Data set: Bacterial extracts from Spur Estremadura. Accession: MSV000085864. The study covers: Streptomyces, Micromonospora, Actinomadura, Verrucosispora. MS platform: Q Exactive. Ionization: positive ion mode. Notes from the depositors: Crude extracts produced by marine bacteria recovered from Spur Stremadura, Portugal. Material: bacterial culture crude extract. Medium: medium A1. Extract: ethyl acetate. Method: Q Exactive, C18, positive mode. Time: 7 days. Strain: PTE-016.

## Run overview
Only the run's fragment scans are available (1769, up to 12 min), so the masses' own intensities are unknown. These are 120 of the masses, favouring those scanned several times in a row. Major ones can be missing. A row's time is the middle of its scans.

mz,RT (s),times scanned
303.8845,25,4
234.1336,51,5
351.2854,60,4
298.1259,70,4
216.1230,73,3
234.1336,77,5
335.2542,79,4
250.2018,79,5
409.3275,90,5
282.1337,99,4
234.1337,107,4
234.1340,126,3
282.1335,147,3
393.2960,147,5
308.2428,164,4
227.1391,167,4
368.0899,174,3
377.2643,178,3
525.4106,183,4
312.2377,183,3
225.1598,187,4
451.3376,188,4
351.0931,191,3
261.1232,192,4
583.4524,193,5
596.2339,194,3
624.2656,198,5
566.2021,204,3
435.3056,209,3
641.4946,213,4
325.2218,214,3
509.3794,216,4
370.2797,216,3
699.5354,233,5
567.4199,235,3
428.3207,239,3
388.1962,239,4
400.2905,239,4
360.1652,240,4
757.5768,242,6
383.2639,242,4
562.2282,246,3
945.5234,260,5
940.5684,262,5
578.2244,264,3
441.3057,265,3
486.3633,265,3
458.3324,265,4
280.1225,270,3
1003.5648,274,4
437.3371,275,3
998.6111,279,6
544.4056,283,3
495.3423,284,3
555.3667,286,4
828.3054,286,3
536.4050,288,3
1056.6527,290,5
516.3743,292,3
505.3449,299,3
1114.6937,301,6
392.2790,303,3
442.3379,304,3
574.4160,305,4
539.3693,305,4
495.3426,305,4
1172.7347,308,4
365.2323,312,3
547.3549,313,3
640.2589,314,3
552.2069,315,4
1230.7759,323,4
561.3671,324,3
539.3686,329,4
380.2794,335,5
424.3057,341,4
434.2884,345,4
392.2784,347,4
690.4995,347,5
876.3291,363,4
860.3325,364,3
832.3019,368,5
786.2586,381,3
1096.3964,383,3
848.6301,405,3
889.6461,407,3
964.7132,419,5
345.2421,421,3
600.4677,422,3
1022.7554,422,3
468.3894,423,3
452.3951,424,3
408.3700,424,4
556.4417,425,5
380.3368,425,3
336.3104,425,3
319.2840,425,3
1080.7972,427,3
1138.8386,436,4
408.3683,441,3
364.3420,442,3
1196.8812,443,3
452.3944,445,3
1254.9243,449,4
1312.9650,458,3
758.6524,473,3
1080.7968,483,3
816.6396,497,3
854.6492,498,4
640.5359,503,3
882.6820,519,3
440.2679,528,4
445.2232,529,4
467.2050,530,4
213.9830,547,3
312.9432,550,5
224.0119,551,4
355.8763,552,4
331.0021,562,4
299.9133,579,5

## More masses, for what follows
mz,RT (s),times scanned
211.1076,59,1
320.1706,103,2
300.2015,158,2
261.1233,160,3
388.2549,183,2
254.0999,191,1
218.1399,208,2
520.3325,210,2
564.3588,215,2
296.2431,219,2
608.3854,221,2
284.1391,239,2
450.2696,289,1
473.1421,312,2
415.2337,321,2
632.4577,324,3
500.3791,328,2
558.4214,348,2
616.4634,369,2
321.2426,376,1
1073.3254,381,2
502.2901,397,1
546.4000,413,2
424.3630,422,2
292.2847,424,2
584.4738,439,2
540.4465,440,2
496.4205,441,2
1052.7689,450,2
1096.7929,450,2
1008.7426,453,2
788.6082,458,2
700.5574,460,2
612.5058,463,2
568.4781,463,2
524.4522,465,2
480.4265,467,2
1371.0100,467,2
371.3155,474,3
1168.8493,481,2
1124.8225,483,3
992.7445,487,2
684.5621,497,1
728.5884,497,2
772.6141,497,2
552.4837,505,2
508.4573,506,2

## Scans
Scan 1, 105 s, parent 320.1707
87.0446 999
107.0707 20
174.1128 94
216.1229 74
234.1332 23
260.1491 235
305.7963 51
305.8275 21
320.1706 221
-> Tentatively CC(=O)OCCOCCN(CCOC(C)=O)CCOC(C)=O (C14H25NO7, [M+H]+).
Candidates for C14H25NO7 [M+H]+, with the chance of each: CC(=O)OCCOCCN(CCOC(C)=O)CCOC(C)=O: 50%; none of these: 50%
Fragment ions: 320.1706: C14H26NO7+ (precursor); 260.1491: C12H22NO5+ (loss of C2H4O2); 216.1229: C10H18NO4+; 174.1128: C8H16NO3+; 87.0446: C4H7O2+

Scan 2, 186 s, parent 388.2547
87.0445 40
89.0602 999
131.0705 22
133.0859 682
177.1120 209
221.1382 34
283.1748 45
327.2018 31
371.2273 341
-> [M+NH4]+ of C16H34O9: Octaethylene glycol, OCCOCCOCCOCCOCCOCCOCCOCCO. Likely class: Organooxygen compounds.
Candidates for C16H34O9 [M+NH4]+, with the chance of each: Octaethylene glycol, OCCOCCOCCOCCOCCOCCOCCOCCO: 91%; none of these: 9%
Fragment ions: 371.2273: C16H35O9+ (loss of NH3); 283.1748: C12H27O7+ (*OCCOCCOCCOCCOCCOCCO); 177.1120: C8H17O4+ (*CCOCCOCCOCCO); 133.0859: C6H13O3+ (*CCOCCOCCO); 89.0602: C4H9O2+ (*CCOCCO)

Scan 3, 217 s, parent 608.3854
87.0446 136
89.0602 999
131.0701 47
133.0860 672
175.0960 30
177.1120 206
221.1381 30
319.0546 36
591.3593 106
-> Level 3: C26H54O14 | [M+NH4]+ | HO-PEG13-OH or isomer | OCCOCCOCCOCCOCCOCCOCCOCCOCCOCCOCCOCCOCCO.
Fragment ions: 221.1381: C10H21O5+; 177.1120: C8H17O4+; 133.0860: C6H13O3+; 89.0602: C4H9O2+; 87.0446: C4H7O2+

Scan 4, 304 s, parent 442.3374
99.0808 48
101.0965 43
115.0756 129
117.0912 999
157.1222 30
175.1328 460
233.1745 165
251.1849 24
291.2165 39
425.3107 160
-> Likely PPG (7), CC(O)COC(C)COC(C)COC(C)COC(C)COC(C)COC(C)CO (C21H44O8, [M+NH4]+). Likely class: Organooxygen compounds.
Candidates for C21H44O8 [M+NH4]+, with the chance of each: PPG (7), CC(O)COC(C)COC(C)COC(C)COC(C)COC(C)COC(C)CO: 76%; CC(O)COCC(C)OCC(C)OCC(C)OCC(C)OCC(C)OCC(C)O: 4%; none of these: 20%
Fragment ions: 425.3107: C21H45O8+ (loss of NH3); 233.1745: C12H25O4+; 175.1328: C9H19O3+; 117.0912: C6H13O2+; 115.0756: C6H11O2+; 101.0965: C6H13O+; 99.0808: C6H11O+

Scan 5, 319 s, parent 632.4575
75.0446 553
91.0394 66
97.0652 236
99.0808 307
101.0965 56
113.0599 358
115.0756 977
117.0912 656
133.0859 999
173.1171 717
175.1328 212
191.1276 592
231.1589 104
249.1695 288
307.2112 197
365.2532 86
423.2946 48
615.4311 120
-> [M+NH4]+ of C30H62O12; a weak lead is CC(O)COC(C)COC(C)COC(COCC(C)OCC(C)OC(C)CO)COCC(C)OCC(C)OC(C)CO or something close to it.
Fragment ions: 615.4311: C30H63O12+ (loss of NH3); 307.2112: C15H31O6+; 249.1695: C12H25O5+; 231.1589: C12H23O4+; 191.1276: C9H19O4+; 175.1328: C9H19O3+; 173.1171: C9H17O3+; 133.0859: C6H13O3+; 117.0912: C6H13O2+; 115.0756: C6H11O2+; 113.0599: C6H9O2+; 101.0965: C6H13O+; 99.0808: C6H11O+; 97.0652: C6H9O+; 91.0394: C3H7O3+; 75.0446: C3H7O2+

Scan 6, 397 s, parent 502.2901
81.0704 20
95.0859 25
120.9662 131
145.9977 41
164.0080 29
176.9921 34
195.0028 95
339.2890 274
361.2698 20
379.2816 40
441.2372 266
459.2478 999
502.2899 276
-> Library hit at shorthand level: LPE 18:1 | C23H46NO7P | [M+Na]+. Double-bond position and branching are not determined. Compound class: lysophosphatidylethanolamine.
Fragment ions: 502.2899: C23H46NNaO7P+ (precursor); 459.2478: C21H41NaO7P+ (loss of C2H5N); 441.2372: C21H39NaO6P+ (loss of C2H7NO); 379.2816: C21H40NaO4+; 339.2890: C21H39O3+; 195.0028: C3H9NaO6P+; 176.9921: C3H7NaO5P+; 164.0080: C2H8NNaO4P+; 145.9977: C2H6NNaO3P+

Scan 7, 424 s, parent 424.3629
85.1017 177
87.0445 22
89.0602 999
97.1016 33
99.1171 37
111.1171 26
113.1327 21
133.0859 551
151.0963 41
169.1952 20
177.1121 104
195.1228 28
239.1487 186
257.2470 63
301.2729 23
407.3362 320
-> [M+NH4]+ of C22H46O6; a weak lead is Laureth-5, CCCCCCCCCCCCOCCOCCOCCOCCOCCO or something close to it. Likely class: Organooxygen compounds.
Fragment ions: 407.3362: C22H47O6+ (loss of NH3); 239.1487: C10H23O6+; 151.0963: C6H15O4+; 85.1017: C6H13+

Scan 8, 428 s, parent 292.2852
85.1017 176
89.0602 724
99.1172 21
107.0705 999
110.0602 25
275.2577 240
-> [M+NH4]+ of C16H34O3; a weak lead is 2-(2-dodecoxyethoxy)ethanol, CCCCCCCCCCCCOCCOCCO or something close to it. Likely class: Organooxygen compounds.
Fragment ions: 275.2577: C16H35O3+ (loss of NH3); 107.0705: C4H11O3+; 85.1017: C6H13+

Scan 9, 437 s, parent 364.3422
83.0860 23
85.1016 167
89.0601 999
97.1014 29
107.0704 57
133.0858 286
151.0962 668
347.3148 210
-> [M+NH4]+ of C20H42O4; a weak lead is 2-[2-(2-tetradecoxyethoxy)ethoxy]ethanol, CCCCCCCCCCCCCCOCCOCCOCCO or something close to it. Likely class: Organooxygen compounds.
Fragment ions: 347.3148: C20H43O4+ (loss of NH3); 151.0962: C6H15O4+; 107.0704: C4H11O3+; 85.1016: C6H13+

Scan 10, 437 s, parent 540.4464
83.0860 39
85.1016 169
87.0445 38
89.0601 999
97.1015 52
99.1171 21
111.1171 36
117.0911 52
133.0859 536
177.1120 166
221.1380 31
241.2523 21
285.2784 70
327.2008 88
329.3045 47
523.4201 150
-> [M+NH4]+ of C28H58O8; a weak lead is CCCCCCCCCCCCCCOCCOCCOCCOCCOCCOCCOCCO or something close to it. Likely class: Organooxygen compounds.
Fragment ions: 523.4201: C28H59O8+ (loss of NH3); 327.2008: C14H31O8+; 285.2784: C18H37O2+; 117.0911: C6H13O2+; 97.1015: C7H13+; 85.1016: C6H13+

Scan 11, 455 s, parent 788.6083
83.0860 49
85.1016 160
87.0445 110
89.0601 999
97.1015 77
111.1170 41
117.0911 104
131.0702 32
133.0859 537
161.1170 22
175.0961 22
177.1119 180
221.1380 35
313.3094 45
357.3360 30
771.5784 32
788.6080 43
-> [M+NH4]+ of C40H82O13; a weak lead is CCCCCCCCCCCCCCCCOCCOCCOCCOCCOCCOCCOCCOCCOCCOCCOCCOCCO or something close to it. Likely class: Organooxygen compounds.
Candidates for C40H82O13 [M+NH4]+, with the chance of each: CCCCCCCCCCCCCCCCOCCOCCOCCOCCOCCOCCOCCOCCOCCOCCOCCOCCO: 38%; CCCCCCCCC(CCCCCC)COCCOCCOCCOCCOCCOCCOCCOCCOCCOCCOCCOCCO: 5%; CCCCCCCCCCCCC(CC)COCCOCCOCCOCCOCCOCCOCCOCCOCCOCCOCCOCCO: 4%; none of these: 53%
Fragment ions: 788.6080: C40H86NO13+ (precursor); 313.3094: C20H41O2+; 177.1119: C8H17O4+; 133.0859: C6H13O3+; 117.0911: C6H13O2+; 111.1170: C8H15+; 97.1015: C7H13+; 89.0601: C4H9O2+; 87.0445: C4H7O2+; 85.1016: C6H13+; 83.0860: C6H11+

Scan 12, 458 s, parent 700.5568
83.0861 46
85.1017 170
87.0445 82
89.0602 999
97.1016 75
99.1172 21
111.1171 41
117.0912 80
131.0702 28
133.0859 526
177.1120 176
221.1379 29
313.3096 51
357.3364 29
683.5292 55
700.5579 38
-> [M+NH4]+ of C36H74O11; a weak lead is CCCCCCCCCCCCCCCCOCCOCCOCCOCCOCCOCCOCCOCCOCCOCCO or something close to it. Likely class: Organooxygen compounds.
Fragment ions: 700.5579: C36H78NO11+ (precursor); 683.5292: C36H75O11+ (loss of NH3); 313.3096: C20H41O2+; 177.1120: C8H17O4+; 133.0859: C6H13O3+; 117.0912: C6H13O2+; 111.1171: C8H15+; 97.1016: C7H13+; 89.0602: C4H9O2+; 87.0445: C4H7O2+; 85.1017: C6H13+; 83.0861: C6H11+

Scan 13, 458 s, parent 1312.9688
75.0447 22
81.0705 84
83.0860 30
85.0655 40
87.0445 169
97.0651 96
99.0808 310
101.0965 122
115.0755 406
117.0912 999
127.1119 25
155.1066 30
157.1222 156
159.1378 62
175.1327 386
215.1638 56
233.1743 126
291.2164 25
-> Tentatively CC(O)COC(C)COC(C)COC(C)COC(C)COC(C)COC(C)COC(C)COC(C)COC(C)COC(C)COC(C)COC(C)COC(C)COC(C)COC(C)COC(C)COC(C)COC(C)COC(C)COC(C)COC(C)CO (C66H134O23, [M+NH4]+).
Candidates for C66H134O23 [M+NH4]+, with the chance of each: CC(O)COC(C)COC(C)COC(C)COC(C)COC(C)COC(C)COC(C)COC(C)COC(C)COC(C)COC(C)COC(C)COC(C)COC(C)COC(C)COC(C)COC(C)COC(C)COC(C)COC(C)COC(C)CO: 64%; none of these: 36%
Fragment ions: 233.1743: C12H25O4+; 215.1638: C12H23O3+; 175.1327: C9H19O3+; 159.1378: C9H19O2+; 157.1222: C9H17O2+; 117.0912: C6H13O2+; 115.0755: C6H11O2+; 101.0965: C6H13O+; 99.0808: C6H11O+; 97.0651: C6H9O+; 87.0445: C4H7O2+; 81.0705: C6H9+

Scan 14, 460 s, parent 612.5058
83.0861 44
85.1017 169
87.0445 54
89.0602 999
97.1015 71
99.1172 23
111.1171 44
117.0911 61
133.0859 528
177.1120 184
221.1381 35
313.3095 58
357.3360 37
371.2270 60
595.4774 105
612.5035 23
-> [M+NH4]+ of C32H66O9; a weak lead is CCCCCCCCCCCCCCCCOCCOCCOCCOCCOCCOCCOCCOCCO or something close to it. Likely class: Organooxygen compounds.
Fragment ions: 612.5035: C32H70NO9+ (precursor); 595.4774: C32H67O9+ (loss of NH3); 371.2270: C16H35O9+; 313.3095: C20H41O2+; 117.0911: C6H13O2+; 111.1171: C8H15+; 97.1015: C7H13+; 87.0445: C4H7O2+; 85.1017: C6H13+; 83.0861: C6H11+

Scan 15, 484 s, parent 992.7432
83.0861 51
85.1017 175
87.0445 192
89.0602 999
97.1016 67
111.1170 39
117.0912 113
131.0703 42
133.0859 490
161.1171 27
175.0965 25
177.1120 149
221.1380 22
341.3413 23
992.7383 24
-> [M+NH4]+ of C50H102O17; a weak lead is CCCCCCCCCCCCCCCCCCOCCOCCOCCOCCOCCOCCOCCOCCOCCOCCOCCOCCOCCOCCOCCOCCO or something close to it.
Fragment ions: 992.7383: C50H106NO17+ (precursor); 177.1120: C8H17O4+; 133.0859: C6H13O3+; 131.0703: C6H11O3+; 117.0912: C6H13O2+; 97.1016: C7H13+; 89.0602: C4H9O2+; 87.0445: C4H7O2+; 85.1017: C6H13+; 83.0861: C6H11+

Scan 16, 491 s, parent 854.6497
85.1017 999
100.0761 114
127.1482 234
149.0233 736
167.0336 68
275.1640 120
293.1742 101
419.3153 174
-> [2M+NH4]+ of C26H42O4; a weak lead is Diisononyl phthalate, CC(C)CCCCCCOC(=O)c1ccccc1C(=O)OCCCCCCC(C)C or something close to it. Likely class: Benzene and substituted derivatives. Another ion of the same compound would help confirm this.
Fragment ions: 419.3153: C26H43O4+; 293.1742: C17H25O4+; 275.1640: C17H23O3+; 167.0336: C8H7O4+; 149.0233: C8H5O3+; 127.1482: C9H19+; 100.0761: C5H10NO+; 85.1017: C6H13+

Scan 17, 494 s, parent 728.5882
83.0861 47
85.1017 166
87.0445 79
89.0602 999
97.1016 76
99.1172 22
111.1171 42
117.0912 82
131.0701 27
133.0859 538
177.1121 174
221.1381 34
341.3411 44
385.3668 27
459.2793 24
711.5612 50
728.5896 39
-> [M+NH4]+ of C38H78O11; a weak lead is CCCCCCCCCCCCCCCCCCOCCOCCOCCOCCOCCOCCOCCOCCOCCOCCO or something close to it. Likely class: Organooxygen compounds.
Fragment ions: 728.5896: C38H82NO11+ (precursor); 711.5612: C38H79O11+ (loss of NH3); 341.3411: C22H45O2+; 117.0912: C6H13O2+; 111.1171: C8H15+; 97.1016: C7H13+; 87.0445: C4H7O2+; 85.1017: C6H13+; 83.0861: C6H11+

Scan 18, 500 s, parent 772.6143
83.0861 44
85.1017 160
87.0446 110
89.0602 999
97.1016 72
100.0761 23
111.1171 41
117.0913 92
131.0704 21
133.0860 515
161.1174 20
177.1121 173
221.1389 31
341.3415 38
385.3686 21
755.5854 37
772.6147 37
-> Likely CCCCCCCCCCCCCCCCCCOCCOCCOCCOCCOCCOCCOCCOCCOCCOCCOCCO or a close isomer (C40H82O12, [M+NH4]+). Likely class: Organooxygen compounds.
Fragment ions: 772.6147: C40H86NO12+ (precursor); 177.1121: C8H17O4+; 133.0860: C6H13O3+; 117.0913: C6H13O2+; 111.1171: C8H15+; 97.1016: C7H13+; 89.0602: C4H9O2+; 87.0446: C4H7O2+; 85.1017: C6H13+; 83.0861: C6H11+

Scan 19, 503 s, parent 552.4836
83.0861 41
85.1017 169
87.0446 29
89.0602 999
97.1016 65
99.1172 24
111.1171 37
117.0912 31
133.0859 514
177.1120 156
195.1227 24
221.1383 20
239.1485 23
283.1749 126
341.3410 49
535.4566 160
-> Likely CCCCCCCCCCCCCCCCCCOCCOCCOCCOCCOCCOCCO or a close isomer (C30H62O7, [M+NH4]+). Likely class: Organooxygen compounds.
Fragment ions: 535.4566: C30H63O7+ (loss of NH3); 283.1749: C12H27O7+; 97.1016: C7H13+; 85.1017: C6H13+; 83.0861: C6H11+

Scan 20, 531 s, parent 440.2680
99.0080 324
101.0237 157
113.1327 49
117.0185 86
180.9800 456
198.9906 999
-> Tentatively Docusate, CCCCC(CC)COC(=O)CC(C(=O)OCC(CC)CCCC)S(=O)(=O)O (C20H38O7S, [M+NH4]+). Likely class: Fatty Acyls.
Candidates for C20H38O7S [M+NH4]+, with the chance of each: Docusate, CCCCC(CC)COC(=O)CC(C(=O)OCC(CC)CCCC)S(=O)(=O)O: 52%; 1,4-di(octan-3-yloxy)-1,4-dioxobutane-2-sulfonic acid, CCCCCC(CC)OC(=O)CC(C(=O)OC(CC)CCCCC)S(=O)(=O)O: 4%; 1,4-dioctoxy-1,4-dioxobutane-2-sulfonic acid, CCCCCCCCOC(=O)CC(C(=O)OCCCCCCCC)S(=O)(=O)O: 3%; none of these: 41%
Fragment ions: 198.9906: C4H7O7S+; 180.9800: C4H5O6S+; 117.0185: C4H5O4+; 113.1327: C8H17+; 101.0237: C4H5O3+; 99.0080: C4H3O3+

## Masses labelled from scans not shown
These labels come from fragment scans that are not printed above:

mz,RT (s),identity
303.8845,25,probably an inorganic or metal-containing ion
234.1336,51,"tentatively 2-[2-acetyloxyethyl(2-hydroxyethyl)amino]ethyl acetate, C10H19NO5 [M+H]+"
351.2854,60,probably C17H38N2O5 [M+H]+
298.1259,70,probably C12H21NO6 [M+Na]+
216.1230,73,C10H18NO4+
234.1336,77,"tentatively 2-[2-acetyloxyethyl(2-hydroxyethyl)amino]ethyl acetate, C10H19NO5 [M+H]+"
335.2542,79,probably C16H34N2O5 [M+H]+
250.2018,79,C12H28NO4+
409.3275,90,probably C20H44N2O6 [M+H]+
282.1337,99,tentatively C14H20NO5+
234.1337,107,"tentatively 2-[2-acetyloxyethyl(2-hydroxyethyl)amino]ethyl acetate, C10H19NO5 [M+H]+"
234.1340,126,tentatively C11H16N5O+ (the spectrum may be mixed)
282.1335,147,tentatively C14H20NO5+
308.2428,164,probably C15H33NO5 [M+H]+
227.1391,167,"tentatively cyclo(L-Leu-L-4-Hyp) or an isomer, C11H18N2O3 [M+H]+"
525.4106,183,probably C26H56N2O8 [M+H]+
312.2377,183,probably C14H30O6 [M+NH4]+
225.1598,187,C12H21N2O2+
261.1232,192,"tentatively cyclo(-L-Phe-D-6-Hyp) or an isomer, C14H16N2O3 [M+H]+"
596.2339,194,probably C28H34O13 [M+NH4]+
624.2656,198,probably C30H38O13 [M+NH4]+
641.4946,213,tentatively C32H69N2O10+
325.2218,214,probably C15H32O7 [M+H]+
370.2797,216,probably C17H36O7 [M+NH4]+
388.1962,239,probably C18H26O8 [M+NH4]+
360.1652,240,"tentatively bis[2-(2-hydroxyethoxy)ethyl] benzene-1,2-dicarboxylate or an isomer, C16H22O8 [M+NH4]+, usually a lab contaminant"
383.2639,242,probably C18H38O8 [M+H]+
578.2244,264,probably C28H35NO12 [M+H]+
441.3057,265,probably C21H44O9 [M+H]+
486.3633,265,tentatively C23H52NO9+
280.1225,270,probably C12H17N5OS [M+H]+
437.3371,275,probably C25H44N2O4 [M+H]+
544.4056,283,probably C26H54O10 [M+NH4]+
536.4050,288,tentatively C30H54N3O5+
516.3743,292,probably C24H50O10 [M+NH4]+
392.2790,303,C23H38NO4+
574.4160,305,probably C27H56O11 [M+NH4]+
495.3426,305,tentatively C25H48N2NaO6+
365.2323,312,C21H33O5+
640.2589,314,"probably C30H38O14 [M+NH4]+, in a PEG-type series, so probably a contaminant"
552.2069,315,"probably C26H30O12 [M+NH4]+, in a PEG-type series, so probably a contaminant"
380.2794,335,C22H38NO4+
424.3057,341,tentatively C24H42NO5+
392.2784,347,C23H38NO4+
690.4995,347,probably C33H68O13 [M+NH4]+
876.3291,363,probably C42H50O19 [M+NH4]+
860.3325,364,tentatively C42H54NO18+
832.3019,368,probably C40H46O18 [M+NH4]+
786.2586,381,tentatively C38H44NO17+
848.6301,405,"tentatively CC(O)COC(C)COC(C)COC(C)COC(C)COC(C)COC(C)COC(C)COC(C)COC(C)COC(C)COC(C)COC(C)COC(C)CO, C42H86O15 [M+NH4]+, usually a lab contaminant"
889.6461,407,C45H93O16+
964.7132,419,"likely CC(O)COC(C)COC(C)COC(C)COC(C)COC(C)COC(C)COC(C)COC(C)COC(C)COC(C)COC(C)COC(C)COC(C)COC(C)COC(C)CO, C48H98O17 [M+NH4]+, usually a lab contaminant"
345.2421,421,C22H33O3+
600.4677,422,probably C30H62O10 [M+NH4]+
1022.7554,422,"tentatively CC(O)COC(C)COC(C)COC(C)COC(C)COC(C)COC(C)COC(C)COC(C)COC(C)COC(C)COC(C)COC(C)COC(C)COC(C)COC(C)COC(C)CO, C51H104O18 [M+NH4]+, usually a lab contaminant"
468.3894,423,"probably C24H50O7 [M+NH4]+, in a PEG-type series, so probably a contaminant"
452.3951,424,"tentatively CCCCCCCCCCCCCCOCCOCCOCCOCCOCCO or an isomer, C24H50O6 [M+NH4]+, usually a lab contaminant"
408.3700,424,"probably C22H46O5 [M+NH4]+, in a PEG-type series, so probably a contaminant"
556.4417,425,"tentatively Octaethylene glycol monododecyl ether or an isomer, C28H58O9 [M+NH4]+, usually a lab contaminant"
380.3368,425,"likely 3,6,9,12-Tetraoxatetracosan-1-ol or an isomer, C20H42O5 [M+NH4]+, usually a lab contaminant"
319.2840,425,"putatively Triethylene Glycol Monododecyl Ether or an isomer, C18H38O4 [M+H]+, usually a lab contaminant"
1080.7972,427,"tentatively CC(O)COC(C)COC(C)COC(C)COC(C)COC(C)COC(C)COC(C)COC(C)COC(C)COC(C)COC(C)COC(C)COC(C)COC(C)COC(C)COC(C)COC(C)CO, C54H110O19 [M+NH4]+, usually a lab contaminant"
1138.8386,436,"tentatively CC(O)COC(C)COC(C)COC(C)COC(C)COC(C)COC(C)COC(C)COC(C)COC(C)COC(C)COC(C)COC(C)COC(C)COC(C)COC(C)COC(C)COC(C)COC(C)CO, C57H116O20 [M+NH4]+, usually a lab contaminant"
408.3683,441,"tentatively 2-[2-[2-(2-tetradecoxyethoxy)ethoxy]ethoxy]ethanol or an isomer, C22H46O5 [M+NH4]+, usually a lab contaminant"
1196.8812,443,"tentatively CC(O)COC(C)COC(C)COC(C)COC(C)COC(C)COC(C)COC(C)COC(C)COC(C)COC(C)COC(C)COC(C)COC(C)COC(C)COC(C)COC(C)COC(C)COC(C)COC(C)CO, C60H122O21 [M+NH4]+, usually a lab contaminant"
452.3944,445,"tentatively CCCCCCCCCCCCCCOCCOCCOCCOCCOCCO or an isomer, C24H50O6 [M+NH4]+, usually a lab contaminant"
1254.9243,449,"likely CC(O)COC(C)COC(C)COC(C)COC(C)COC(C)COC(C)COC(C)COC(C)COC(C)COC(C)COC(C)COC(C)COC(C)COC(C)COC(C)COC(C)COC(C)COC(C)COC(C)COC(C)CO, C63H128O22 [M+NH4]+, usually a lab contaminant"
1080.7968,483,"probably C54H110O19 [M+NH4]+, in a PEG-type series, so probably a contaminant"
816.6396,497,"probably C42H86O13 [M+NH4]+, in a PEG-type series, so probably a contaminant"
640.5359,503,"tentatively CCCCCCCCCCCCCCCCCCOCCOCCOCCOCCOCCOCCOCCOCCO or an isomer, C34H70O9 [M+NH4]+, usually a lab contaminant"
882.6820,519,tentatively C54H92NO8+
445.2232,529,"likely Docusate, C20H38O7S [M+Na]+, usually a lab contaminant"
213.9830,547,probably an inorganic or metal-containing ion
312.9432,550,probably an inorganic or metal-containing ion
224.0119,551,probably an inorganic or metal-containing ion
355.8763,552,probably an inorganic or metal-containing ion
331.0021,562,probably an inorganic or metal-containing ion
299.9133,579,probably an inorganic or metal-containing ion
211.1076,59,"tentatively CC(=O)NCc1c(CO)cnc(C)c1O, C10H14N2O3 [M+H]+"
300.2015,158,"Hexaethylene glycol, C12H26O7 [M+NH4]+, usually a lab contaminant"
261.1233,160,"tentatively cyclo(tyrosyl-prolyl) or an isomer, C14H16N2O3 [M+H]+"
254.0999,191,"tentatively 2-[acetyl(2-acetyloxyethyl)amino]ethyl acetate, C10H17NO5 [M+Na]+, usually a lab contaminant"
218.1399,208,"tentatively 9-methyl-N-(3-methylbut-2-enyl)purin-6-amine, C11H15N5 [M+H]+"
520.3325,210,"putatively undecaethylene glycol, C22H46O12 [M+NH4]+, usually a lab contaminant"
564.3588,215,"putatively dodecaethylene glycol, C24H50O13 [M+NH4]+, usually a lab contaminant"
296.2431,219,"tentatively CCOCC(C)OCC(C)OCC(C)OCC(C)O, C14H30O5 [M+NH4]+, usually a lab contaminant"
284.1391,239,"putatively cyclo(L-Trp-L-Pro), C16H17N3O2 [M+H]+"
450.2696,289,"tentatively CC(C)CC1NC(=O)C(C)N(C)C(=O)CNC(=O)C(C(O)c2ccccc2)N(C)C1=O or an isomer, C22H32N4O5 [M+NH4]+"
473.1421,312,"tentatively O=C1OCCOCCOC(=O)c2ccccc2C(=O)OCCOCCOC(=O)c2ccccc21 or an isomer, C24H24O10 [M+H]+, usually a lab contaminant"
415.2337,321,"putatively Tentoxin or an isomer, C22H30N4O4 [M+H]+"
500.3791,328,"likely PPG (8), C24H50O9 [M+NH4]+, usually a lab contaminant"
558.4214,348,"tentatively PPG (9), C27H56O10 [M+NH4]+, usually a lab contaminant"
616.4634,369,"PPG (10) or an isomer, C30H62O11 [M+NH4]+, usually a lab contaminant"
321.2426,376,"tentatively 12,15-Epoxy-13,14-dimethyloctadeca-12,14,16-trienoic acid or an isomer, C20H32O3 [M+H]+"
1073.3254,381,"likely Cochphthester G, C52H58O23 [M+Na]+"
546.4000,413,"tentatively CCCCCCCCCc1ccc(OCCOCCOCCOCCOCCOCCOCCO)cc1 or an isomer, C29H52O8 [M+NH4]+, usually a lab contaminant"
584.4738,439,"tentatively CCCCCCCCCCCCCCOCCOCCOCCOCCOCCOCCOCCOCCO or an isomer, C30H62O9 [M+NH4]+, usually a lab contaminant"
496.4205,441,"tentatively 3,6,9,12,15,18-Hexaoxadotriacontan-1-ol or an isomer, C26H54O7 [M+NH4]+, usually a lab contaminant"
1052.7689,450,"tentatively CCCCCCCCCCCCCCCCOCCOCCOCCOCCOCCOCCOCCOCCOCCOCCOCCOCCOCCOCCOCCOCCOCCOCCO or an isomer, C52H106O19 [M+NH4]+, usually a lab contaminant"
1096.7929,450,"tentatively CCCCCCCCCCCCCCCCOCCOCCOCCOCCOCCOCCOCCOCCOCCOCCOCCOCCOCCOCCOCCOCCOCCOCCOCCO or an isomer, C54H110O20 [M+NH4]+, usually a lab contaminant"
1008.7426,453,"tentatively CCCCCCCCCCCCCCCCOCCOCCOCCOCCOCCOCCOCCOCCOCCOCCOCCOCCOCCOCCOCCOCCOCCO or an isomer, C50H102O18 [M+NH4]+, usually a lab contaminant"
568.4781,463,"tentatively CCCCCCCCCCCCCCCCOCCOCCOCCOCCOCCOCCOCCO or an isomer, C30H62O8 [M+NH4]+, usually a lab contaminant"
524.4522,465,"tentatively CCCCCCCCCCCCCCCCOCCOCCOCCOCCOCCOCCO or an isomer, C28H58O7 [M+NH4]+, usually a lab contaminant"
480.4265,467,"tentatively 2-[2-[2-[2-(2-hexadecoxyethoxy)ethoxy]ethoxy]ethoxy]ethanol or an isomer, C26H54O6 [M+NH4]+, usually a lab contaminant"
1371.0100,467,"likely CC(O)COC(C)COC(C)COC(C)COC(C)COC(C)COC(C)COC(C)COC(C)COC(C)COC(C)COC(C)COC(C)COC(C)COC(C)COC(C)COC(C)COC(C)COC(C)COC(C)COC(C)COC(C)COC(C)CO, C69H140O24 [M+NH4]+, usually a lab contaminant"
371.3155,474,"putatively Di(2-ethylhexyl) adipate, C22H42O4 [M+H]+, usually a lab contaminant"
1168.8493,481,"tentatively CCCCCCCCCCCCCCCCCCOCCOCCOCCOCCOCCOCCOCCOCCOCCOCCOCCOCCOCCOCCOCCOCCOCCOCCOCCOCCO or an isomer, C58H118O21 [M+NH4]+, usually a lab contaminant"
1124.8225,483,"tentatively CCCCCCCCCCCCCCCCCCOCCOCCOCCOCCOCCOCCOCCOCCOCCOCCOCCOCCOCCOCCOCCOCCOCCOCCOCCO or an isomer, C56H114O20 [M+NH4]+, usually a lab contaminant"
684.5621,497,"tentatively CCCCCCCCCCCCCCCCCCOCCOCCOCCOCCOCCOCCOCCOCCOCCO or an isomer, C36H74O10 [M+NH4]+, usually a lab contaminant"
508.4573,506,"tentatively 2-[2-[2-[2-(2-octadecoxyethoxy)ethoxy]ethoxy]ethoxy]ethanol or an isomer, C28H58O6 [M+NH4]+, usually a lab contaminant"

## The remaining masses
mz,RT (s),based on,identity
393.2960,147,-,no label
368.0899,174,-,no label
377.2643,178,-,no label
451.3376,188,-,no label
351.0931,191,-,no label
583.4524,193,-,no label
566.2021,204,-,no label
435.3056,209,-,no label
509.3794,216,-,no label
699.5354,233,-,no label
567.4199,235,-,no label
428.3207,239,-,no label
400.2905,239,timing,probably [M+NH4]+ of the molecule that gives 383.2639 (C18H38O8)
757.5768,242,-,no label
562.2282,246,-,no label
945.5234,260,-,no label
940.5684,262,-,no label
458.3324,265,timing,probably [M+NH4]+ of the molecule that gives 441.3057 (C21H44O9)
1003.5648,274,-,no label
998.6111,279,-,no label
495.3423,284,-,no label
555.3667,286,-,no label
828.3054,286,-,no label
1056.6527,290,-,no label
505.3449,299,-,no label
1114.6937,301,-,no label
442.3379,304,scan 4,"likely PPG (7), C21H44O8 [M+NH4]+, usually a lab contaminant"
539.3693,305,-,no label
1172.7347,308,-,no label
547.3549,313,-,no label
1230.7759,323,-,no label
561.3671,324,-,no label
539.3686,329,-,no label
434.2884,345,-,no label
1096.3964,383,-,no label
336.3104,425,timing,"probably [M+NH4]+ of the molecule that gives 319.2840 (putatively Triethylene Glycol Monododecyl Ether or an isomer), usually a lab contaminant"
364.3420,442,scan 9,"tentatively 2-[2-(2-tetradecoxyethoxy)ethoxy]ethanol or an isomer, C20H42O4 [M+NH4]+, usually a lab contaminant"
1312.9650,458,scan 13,"tentatively CC(O)COC(C)COC(C)COC(C)COC(C)COC(C)COC(C)COC(C)COC(C)COC(C)COC(C)COC(C)COC(C)COC(C)COC(C)COC(C)COC(C)COC(C)COC(C)COC(C)COC(C)COC(C)CO, C66H134O23 [M+NH4]+, usually a lab contaminant"
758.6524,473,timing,"probably [2M+NH4]+ of the molecule that gives 371.3155 (putatively Di(2-ethylhexyl) adipate), usually a lab contaminant"
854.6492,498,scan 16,"tentatively Diisononyl phthalate or an isomer, C26H42O4 [2M+NH4]+, usually a lab contaminant"
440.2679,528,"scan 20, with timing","probably [M+NH4]+ of the molecule that gives 445.2232 (likely Docusate), usually a lab contaminant"
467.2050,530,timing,"probably [M+2Na-H]+ of the molecule that gives 445.2232 (likely Docusate), usually a lab contaminant"
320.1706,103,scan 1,"tentatively CC(=O)OCCOCCN(CCOC(C)=O)CCOC(C)=O, C14H25NO7 [M+H]+"
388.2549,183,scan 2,"Octaethylene glycol, C16H34O9 [M+NH4]+, usually a lab contaminant"
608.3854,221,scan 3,"tentatively HO-PEG13-OH or an isomer, C26H54O14 [M+NH4]+, usually a lab contaminant"
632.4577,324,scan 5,"tentatively CC(O)COC(C)COC(C)COC(COCC(C)OCC(C)OC(C)CO)COCC(C)OCC(C)OC(C)CO or an isomer, C30H62O12 [M+NH4]+, usually a lab contaminant"
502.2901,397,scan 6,"putatively LPE 18:1, C23H46NO7P [M+Na]+"
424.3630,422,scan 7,"tentatively Laureth-5 or an isomer, C22H46O6 [M+NH4]+, usually a lab contaminant"
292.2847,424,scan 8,"tentatively 2-(2-dodecoxyethoxy)ethanol or an isomer, C16H34O3 [M+NH4]+, usually a lab contaminant"
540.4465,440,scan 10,"tentatively CCCCCCCCCCCCCCOCCOCCOCCOCCOCCOCCOCCO or an isomer, C28H58O8 [M+NH4]+, usually a lab contaminant"
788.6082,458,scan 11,"tentatively CCCCCCCCCCCCCCCCOCCOCCOCCOCCOCCOCCOCCOCCOCCOCCOCCOCCO or an isomer, C40H82O13 [M+NH4]+, usually a lab contaminant"
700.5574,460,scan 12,"tentatively CCCCCCCCCCCCCCCCOCCOCCOCCOCCOCCOCCOCCOCCOCCOCCO or an isomer, C36H74O11 [M+NH4]+, usually a lab contaminant"
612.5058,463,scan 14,"tentatively CCCCCCCCCCCCCCCCOCCOCCOCCOCCOCCOCCOCCOCCO or an isomer, C32H66O9 [M+NH4]+, usually a lab contaminant"
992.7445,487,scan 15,"tentatively CCCCCCCCCCCCCCCCCCOCCOCCOCCOCCOCCOCCOCCOCCOCCOCCOCCOCCOCCOCCOCCOCCO or an isomer, C50H102O17 [M+NH4]+, usually a lab contaminant"
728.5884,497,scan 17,"tentatively CCCCCCCCCCCCCCCCCCOCCOCCOCCOCCOCCOCCOCCOCCOCCOCCO or an isomer, C38H78O11 [M+NH4]+, usually a lab contaminant"
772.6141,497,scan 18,"likely CCCCCCCCCCCCCCCCCCOCCOCCOCCOCCOCCOCCOCCOCCOCCOCCOCCO or an isomer, C40H82O12 [M+NH4]+, usually a lab contaminant"
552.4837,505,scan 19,"likely CCCCCCCCCCCCCCCCCCOCCOCCOCCOCCOCCOCCO or an isomer, C30H62O7 [M+NH4]+, usually a lab contaminant"

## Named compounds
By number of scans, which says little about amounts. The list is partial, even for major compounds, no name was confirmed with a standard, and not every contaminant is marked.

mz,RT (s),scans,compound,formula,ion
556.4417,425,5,"tentatively Octaethylene glycol monododecyl ether or an isomer, usually a lab contaminant",C28H58O9,[M+NH4]+
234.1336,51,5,tentatively 2-[2-acetyloxyethyl(2-hydroxyethyl)amino]ethyl acetate,C10H19NO5,[M+H]+
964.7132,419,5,"likely CC(O)COC(C)COC(C)COC(C)COC(C)COC(C)COC(C)COC(C)COC(C)COC(C)COC(C)COC(C)COC(C)COC(C)COC(C)COC(C)CO, usually a lab contaminant",C48H98O17,[M+NH4]+
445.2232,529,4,"likely Docusate, usually a lab contaminant",C20H38O7S,[M+Na]+
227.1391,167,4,tentatively cyclo(L-Leu-L-4-Hyp) or an isomer,C11H18N2O3,[M+H]+
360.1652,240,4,"tentatively bis[2-(2-hydroxyethoxy)ethyl] benzene-1,2-dicarboxylate or an isomer, usually a lab contaminant",C16H22O8,[M+NH4]+
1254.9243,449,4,"likely CC(O)COC(C)COC(C)COC(C)COC(C)COC(C)COC(C)COC(C)COC(C)COC(C)COC(C)COC(C)COC(C)COC(C)COC(C)COC(C)COC(C)COC(C)COC(C)COC(C)COC(C)CO, usually a lab contaminant",C63H128O22,[M+NH4]+
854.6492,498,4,"tentatively Diisononyl phthalate or an isomer, usually a lab contaminant",C26H42O4,[2M+NH4]+
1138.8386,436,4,"tentatively CC(O)COC(C)COC(C)COC(C)COC(C)COC(C)COC(C)COC(C)COC(C)COC(C)COC(C)COC(C)COC(C)COC(C)COC(C)COC(C)COC(C)COC(C)COC(C)CO, usually a lab contaminant",C57H116O20,[M+NH4]+
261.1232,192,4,tentatively cyclo(-L-Phe-D-6-Hyp) or an isomer,C14H16N2O3,[M+H]+
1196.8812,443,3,"tentatively CC(O)COC(C)COC(C)COC(C)COC(C)COC(C)COC(C)COC(C)COC(C)COC(C)COC(C)COC(C)COC(C)COC(C)COC(C)COC(C)COC(C)COC(C)COC(C)COC(C)CO, usually a lab contaminant",C60H122O21,[M+NH4]+
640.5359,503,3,"tentatively CCCCCCCCCCCCCCCCCCOCCOCCOCCOCCOCCOCCOCCOCCO or an isomer, usually a lab contaminant",C34H70O9,[M+NH4]+
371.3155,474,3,"putatively Di(2-ethylhexyl) adipate, usually a lab contaminant",C22H42O4,[M+H]+
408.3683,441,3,"tentatively 2-[2-[2-(2-tetradecoxyethoxy)ethoxy]ethoxy]ethanol or an isomer, usually a lab contaminant",C22H46O5,[M+NH4]+
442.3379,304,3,"likely PPG (7), usually a lab contaminant",C21H44O8,[M+NH4]+
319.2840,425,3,"putatively Triethylene Glycol Monododecyl Ether or an isomer, usually a lab contaminant",C18H38O4,[M+H]+
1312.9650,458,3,"tentatively CC(O)COC(C)COC(C)COC(C)COC(C)COC(C)COC(C)COC(C)COC(C)COC(C)COC(C)COC(C)COC(C)COC(C)COC(C)COC(C)COC(C)COC(C)COC(C)COC(C)COC(C)COC(C)CO, usually a lab contaminant",C66H134O23,[M+NH4]+
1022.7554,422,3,"tentatively CC(O)COC(C)COC(C)COC(C)COC(C)COC(C)COC(C)COC(C)COC(C)COC(C)COC(C)COC(C)COC(C)COC(C)COC(C)COC(C)COC(C)CO, usually a lab contaminant",C51H104O18,[M+NH4]+
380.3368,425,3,"likely 3,6,9,12-Tetraoxatetracosan-1-ol or an isomer, usually a lab contaminant",C20H42O5,[M+NH4]+
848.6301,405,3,"tentatively CC(O)COC(C)COC(C)COC(C)COC(C)COC(C)COC(C)COC(C)COC(C)COC(C)COC(C)COC(C)COC(C)COC(C)CO, usually a lab contaminant",C42H86O15,[M+NH4]+
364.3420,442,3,"tentatively 2-[2-(2-tetradecoxyethoxy)ethoxy]ethanol or an isomer, usually a lab contaminant",C20H42O4,[M+NH4]+
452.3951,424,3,"tentatively CCCCCCCCCCCCCCOCCOCCOCCOCCOCCO or an isomer, usually a lab contaminant",C24H50O6,[M+NH4]+
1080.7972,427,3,"tentatively CC(O)COC(C)COC(C)COC(C)COC(C)COC(C)COC(C)COC(C)COC(C)COC(C)COC(C)COC(C)COC(C)COC(C)COC(C)COC(C)COC(C)COC(C)CO, usually a lab contaminant",C54H110O19,[M+NH4]+
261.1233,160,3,tentatively cyclo(tyrosyl-prolyl) or an isomer,C14H16N2O3,[M+H]+
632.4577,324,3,"tentatively CC(O)COC(C)COC(C)COC(COCC(C)OCC(C)OC(C)CO)COCC(C)OCC(C)OC(C)CO or an isomer, usually a lab contaminant",C30H62O12,[M+NH4]+
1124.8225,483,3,"tentatively CCCCCCCCCCCCCCCCCCOCCOCCOCCOCCOCCOCCOCCOCCOCCOCCOCCOCCOCCOCCOCCOCCOCCOCCOCCO or an isomer, usually a lab contaminant",C56H114O20,[M+NH4]+
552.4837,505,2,"likely CCCCCCCCCCCCCCCCCCOCCOCCOCCOCCOCCOCCO or an isomer, usually a lab contaminant",C30H62O7,[M+NH4]+
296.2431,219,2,"tentatively CCOCC(C)OCC(C)OCC(C)OCC(C)O, usually a lab contaminant",C14H30O5,[M+NH4]+
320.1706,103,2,tentatively CC(=O)OCCOCCN(CCOC(C)=O)CCOC(C)=O,C14H25NO7,[M+H]+
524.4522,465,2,"tentatively CCCCCCCCCCCCCCCCOCCOCCOCCOCCOCCOCCO or an isomer, usually a lab contaminant",C28H58O7,[M+NH4]+
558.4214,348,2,"tentatively PPG (9), usually a lab contaminant",C27H56O10,[M+NH4]+
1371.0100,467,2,"likely CC(O)COC(C)COC(C)COC(C)COC(C)COC(C)COC(C)COC(C)COC(C)COC(C)COC(C)COC(C)COC(C)COC(C)COC(C)COC(C)COC(C)COC(C)COC(C)COC(C)COC(C)COC(C)COC(C)CO, usually a lab contaminant",C69H140O24,[M+NH4]+
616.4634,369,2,"PPG (10) or an isomer, usually a lab contaminant",C30H62O11,[M+NH4]+
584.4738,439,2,"tentatively CCCCCCCCCCCCCCOCCOCCOCCOCCOCCOCCOCCOCCO or an isomer, usually a lab contaminant",C30H62O9,[M+NH4]+
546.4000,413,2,"tentatively CCCCCCCCCc1ccc(OCCOCCOCCOCCOCCOCCOCCO)cc1 or an isomer, usually a lab contaminant",C29H52O8,[M+NH4]+
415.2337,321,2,putatively Tentoxin or an isomer,C22H30N4O4,[M+H]+
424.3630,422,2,"tentatively Laureth-5 or an isomer, usually a lab contaminant",C22H46O6,[M+NH4]+
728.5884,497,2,"tentatively CCCCCCCCCCCCCCCCCCOCCOCCOCCOCCOCCOCCOCCOCCOCCOCCO or an isomer, usually a lab contaminant",C38H78O11,[M+NH4]+
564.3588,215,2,"putatively dodecaethylene glycol, usually a lab contaminant",C24H50O13,[M+NH4]+
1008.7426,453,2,"tentatively CCCCCCCCCCCCCCCCOCCOCCOCCOCCOCCOCCOCCOCCOCCOCCOCCOCCOCCOCCOCCOCCOCCO or an isomer, usually a lab contaminant",C50H102O18,[M+NH4]+
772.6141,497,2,"likely CCCCCCCCCCCCCCCCCCOCCOCCOCCOCCOCCOCCOCCOCCOCCOCCOCCO or an isomer, usually a lab contaminant",C40H82O12,[M+NH4]+
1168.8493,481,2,"tentatively CCCCCCCCCCCCCCCCCCOCCOCCOCCOCCOCCOCCOCCOCCOCCOCCOCCOCCOCCOCCOCCOCCOCCOCCOCCOCCO or an isomer, usually a lab contaminant",C58H118O21,[M+NH4]+
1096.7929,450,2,"tentatively CCCCCCCCCCCCCCCCOCCOCCOCCOCCOCCOCCOCCOCCOCCOCCOCCOCCOCCOCCOCCOCCOCCOCCOCCO or an isomer, usually a lab contaminant",C54H110O20,[M+NH4]+
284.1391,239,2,putatively cyclo(L-Trp-L-Pro),C16H17N3O2,[M+H]+
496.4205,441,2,"tentatively 3,6,9,12,15,18-Hexaoxadotriacontan-1-ol or an isomer, usually a lab contaminant",C26H54O7,[M+NH4]+
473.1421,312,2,"tentatively O=C1OCCOCCOC(=O)c2ccccc2C(=O)OCCOCCOC(=O)c2ccccc21 or an isomer, usually a lab contaminant",C24H24O10,[M+H]+
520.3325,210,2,"putatively undecaethylene glycol, usually a lab contaminant",C22H46O12,[M+NH4]+
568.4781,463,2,"tentatively CCCCCCCCCCCCCCCCOCCOCCOCCOCCOCCOCCOCCO or an isomer, usually a lab contaminant",C30H62O8,[M+NH4]+
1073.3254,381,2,likely Cochphthester G,C52H58O23,[M+Na]+
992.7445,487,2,"tentatively CCCCCCCCCCCCCCCCCCOCCOCCOCCOCCOCCOCCOCCOCCOCCOCCOCCOCCOCCOCCOCCOCCO or an isomer, usually a lab contaminant",C50H102O17,[M+NH4]+
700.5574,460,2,"tentatively CCCCCCCCCCCCCCCCOCCOCCOCCOCCOCCOCCOCCOCCOCCOCCO or an isomer, usually a lab contaminant",C36H74O11,[M+NH4]+
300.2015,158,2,"Hexaethylene glycol, usually a lab contaminant",C12H26O7,[M+NH4]+
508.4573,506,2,"tentatively 2-[2-[2-[2-(2-octadecoxyethoxy)ethoxy]ethoxy]ethoxy]ethanol or an isomer, usually a lab contaminant",C28H58O6,[M+NH4]+
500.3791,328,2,"likely PPG (8), usually a lab contaminant",C24H50O9,[M+NH4]+
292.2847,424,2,"tentatively 2-(2-dodecoxyethoxy)ethanol or an isomer, usually a lab contaminant",C16H34O3,[M+NH4]+
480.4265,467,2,"tentatively 2-[2-[2-[2-(2-hexadecoxyethoxy)ethoxy]ethoxy]ethoxy]ethanol or an isomer, usually a lab contaminant",C26H54O6,[M+NH4]+
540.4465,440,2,"tentatively CCCCCCCCCCCCCCOCCOCCOCCOCCOCCOCCOCCO or an isomer, usually a lab contaminant",C28H58O8,[M+NH4]+
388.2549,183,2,"Octaethylene glycol, usually a lab contaminant",C16H34O9,[M+NH4]+
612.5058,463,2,"tentatively CCCCCCCCCCCCCCCCOCCOCCOCCOCCOCCOCCOCCOCCO or an isomer, usually a lab contaminant",C32H66O9,[M+NH4]+
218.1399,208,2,tentatively 9-methyl-N-(3-methylbut-2-enyl)purin-6-amine,C11H15N5,[M+H]+
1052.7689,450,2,"tentatively CCCCCCCCCCCCCCCCOCCOCCOCCOCCOCCOCCOCCOCCOCCOCCOCCOCCOCCOCCOCCOCCOCCOCCO or an isomer, usually a lab contaminant",C52H106O19,[M+NH4]+
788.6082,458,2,"tentatively CCCCCCCCCCCCCCCCOCCOCCOCCOCCOCCOCCOCCOCCOCCOCCOCCOCCO or an isomer, usually a lab contaminant",C40H82O13,[M+NH4]+
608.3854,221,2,"tentatively HO-PEG13-OH or an isomer, usually a lab contaminant",C26H54O14,[M+NH4]+
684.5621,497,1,"tentatively CCCCCCCCCCCCCCCCCCOCCOCCOCCOCCOCCOCCOCCOCCOCCO or an isomer, usually a lab contaminant",C36H74O10,[M+NH4]+
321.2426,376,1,"tentatively 12,15-Epoxy-13,14-dimethyloctadeca-12,14,16-trienoic acid or an isomer",C20H32O3,[M+H]+
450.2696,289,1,tentatively CC(C)CC1NC(=O)C(C)N(C)C(=O)CNC(=O)C(C(O)c2ccccc2)N(C)C1=O or an isomer,C22H32N4O5,[M+NH4]+
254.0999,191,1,"tentatively 2-[acetyl(2-acetyloxyethyl)amino]ethyl acetate, usually a lab contaminant",C10H17NO5,[M+Na]+
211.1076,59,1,tentatively CC(=O)NCc1c(CO)cnc(C)c1O,C10H14N2O3,[M+H]+
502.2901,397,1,putatively LPE 18:1,C23H46NO7P,[M+Na]+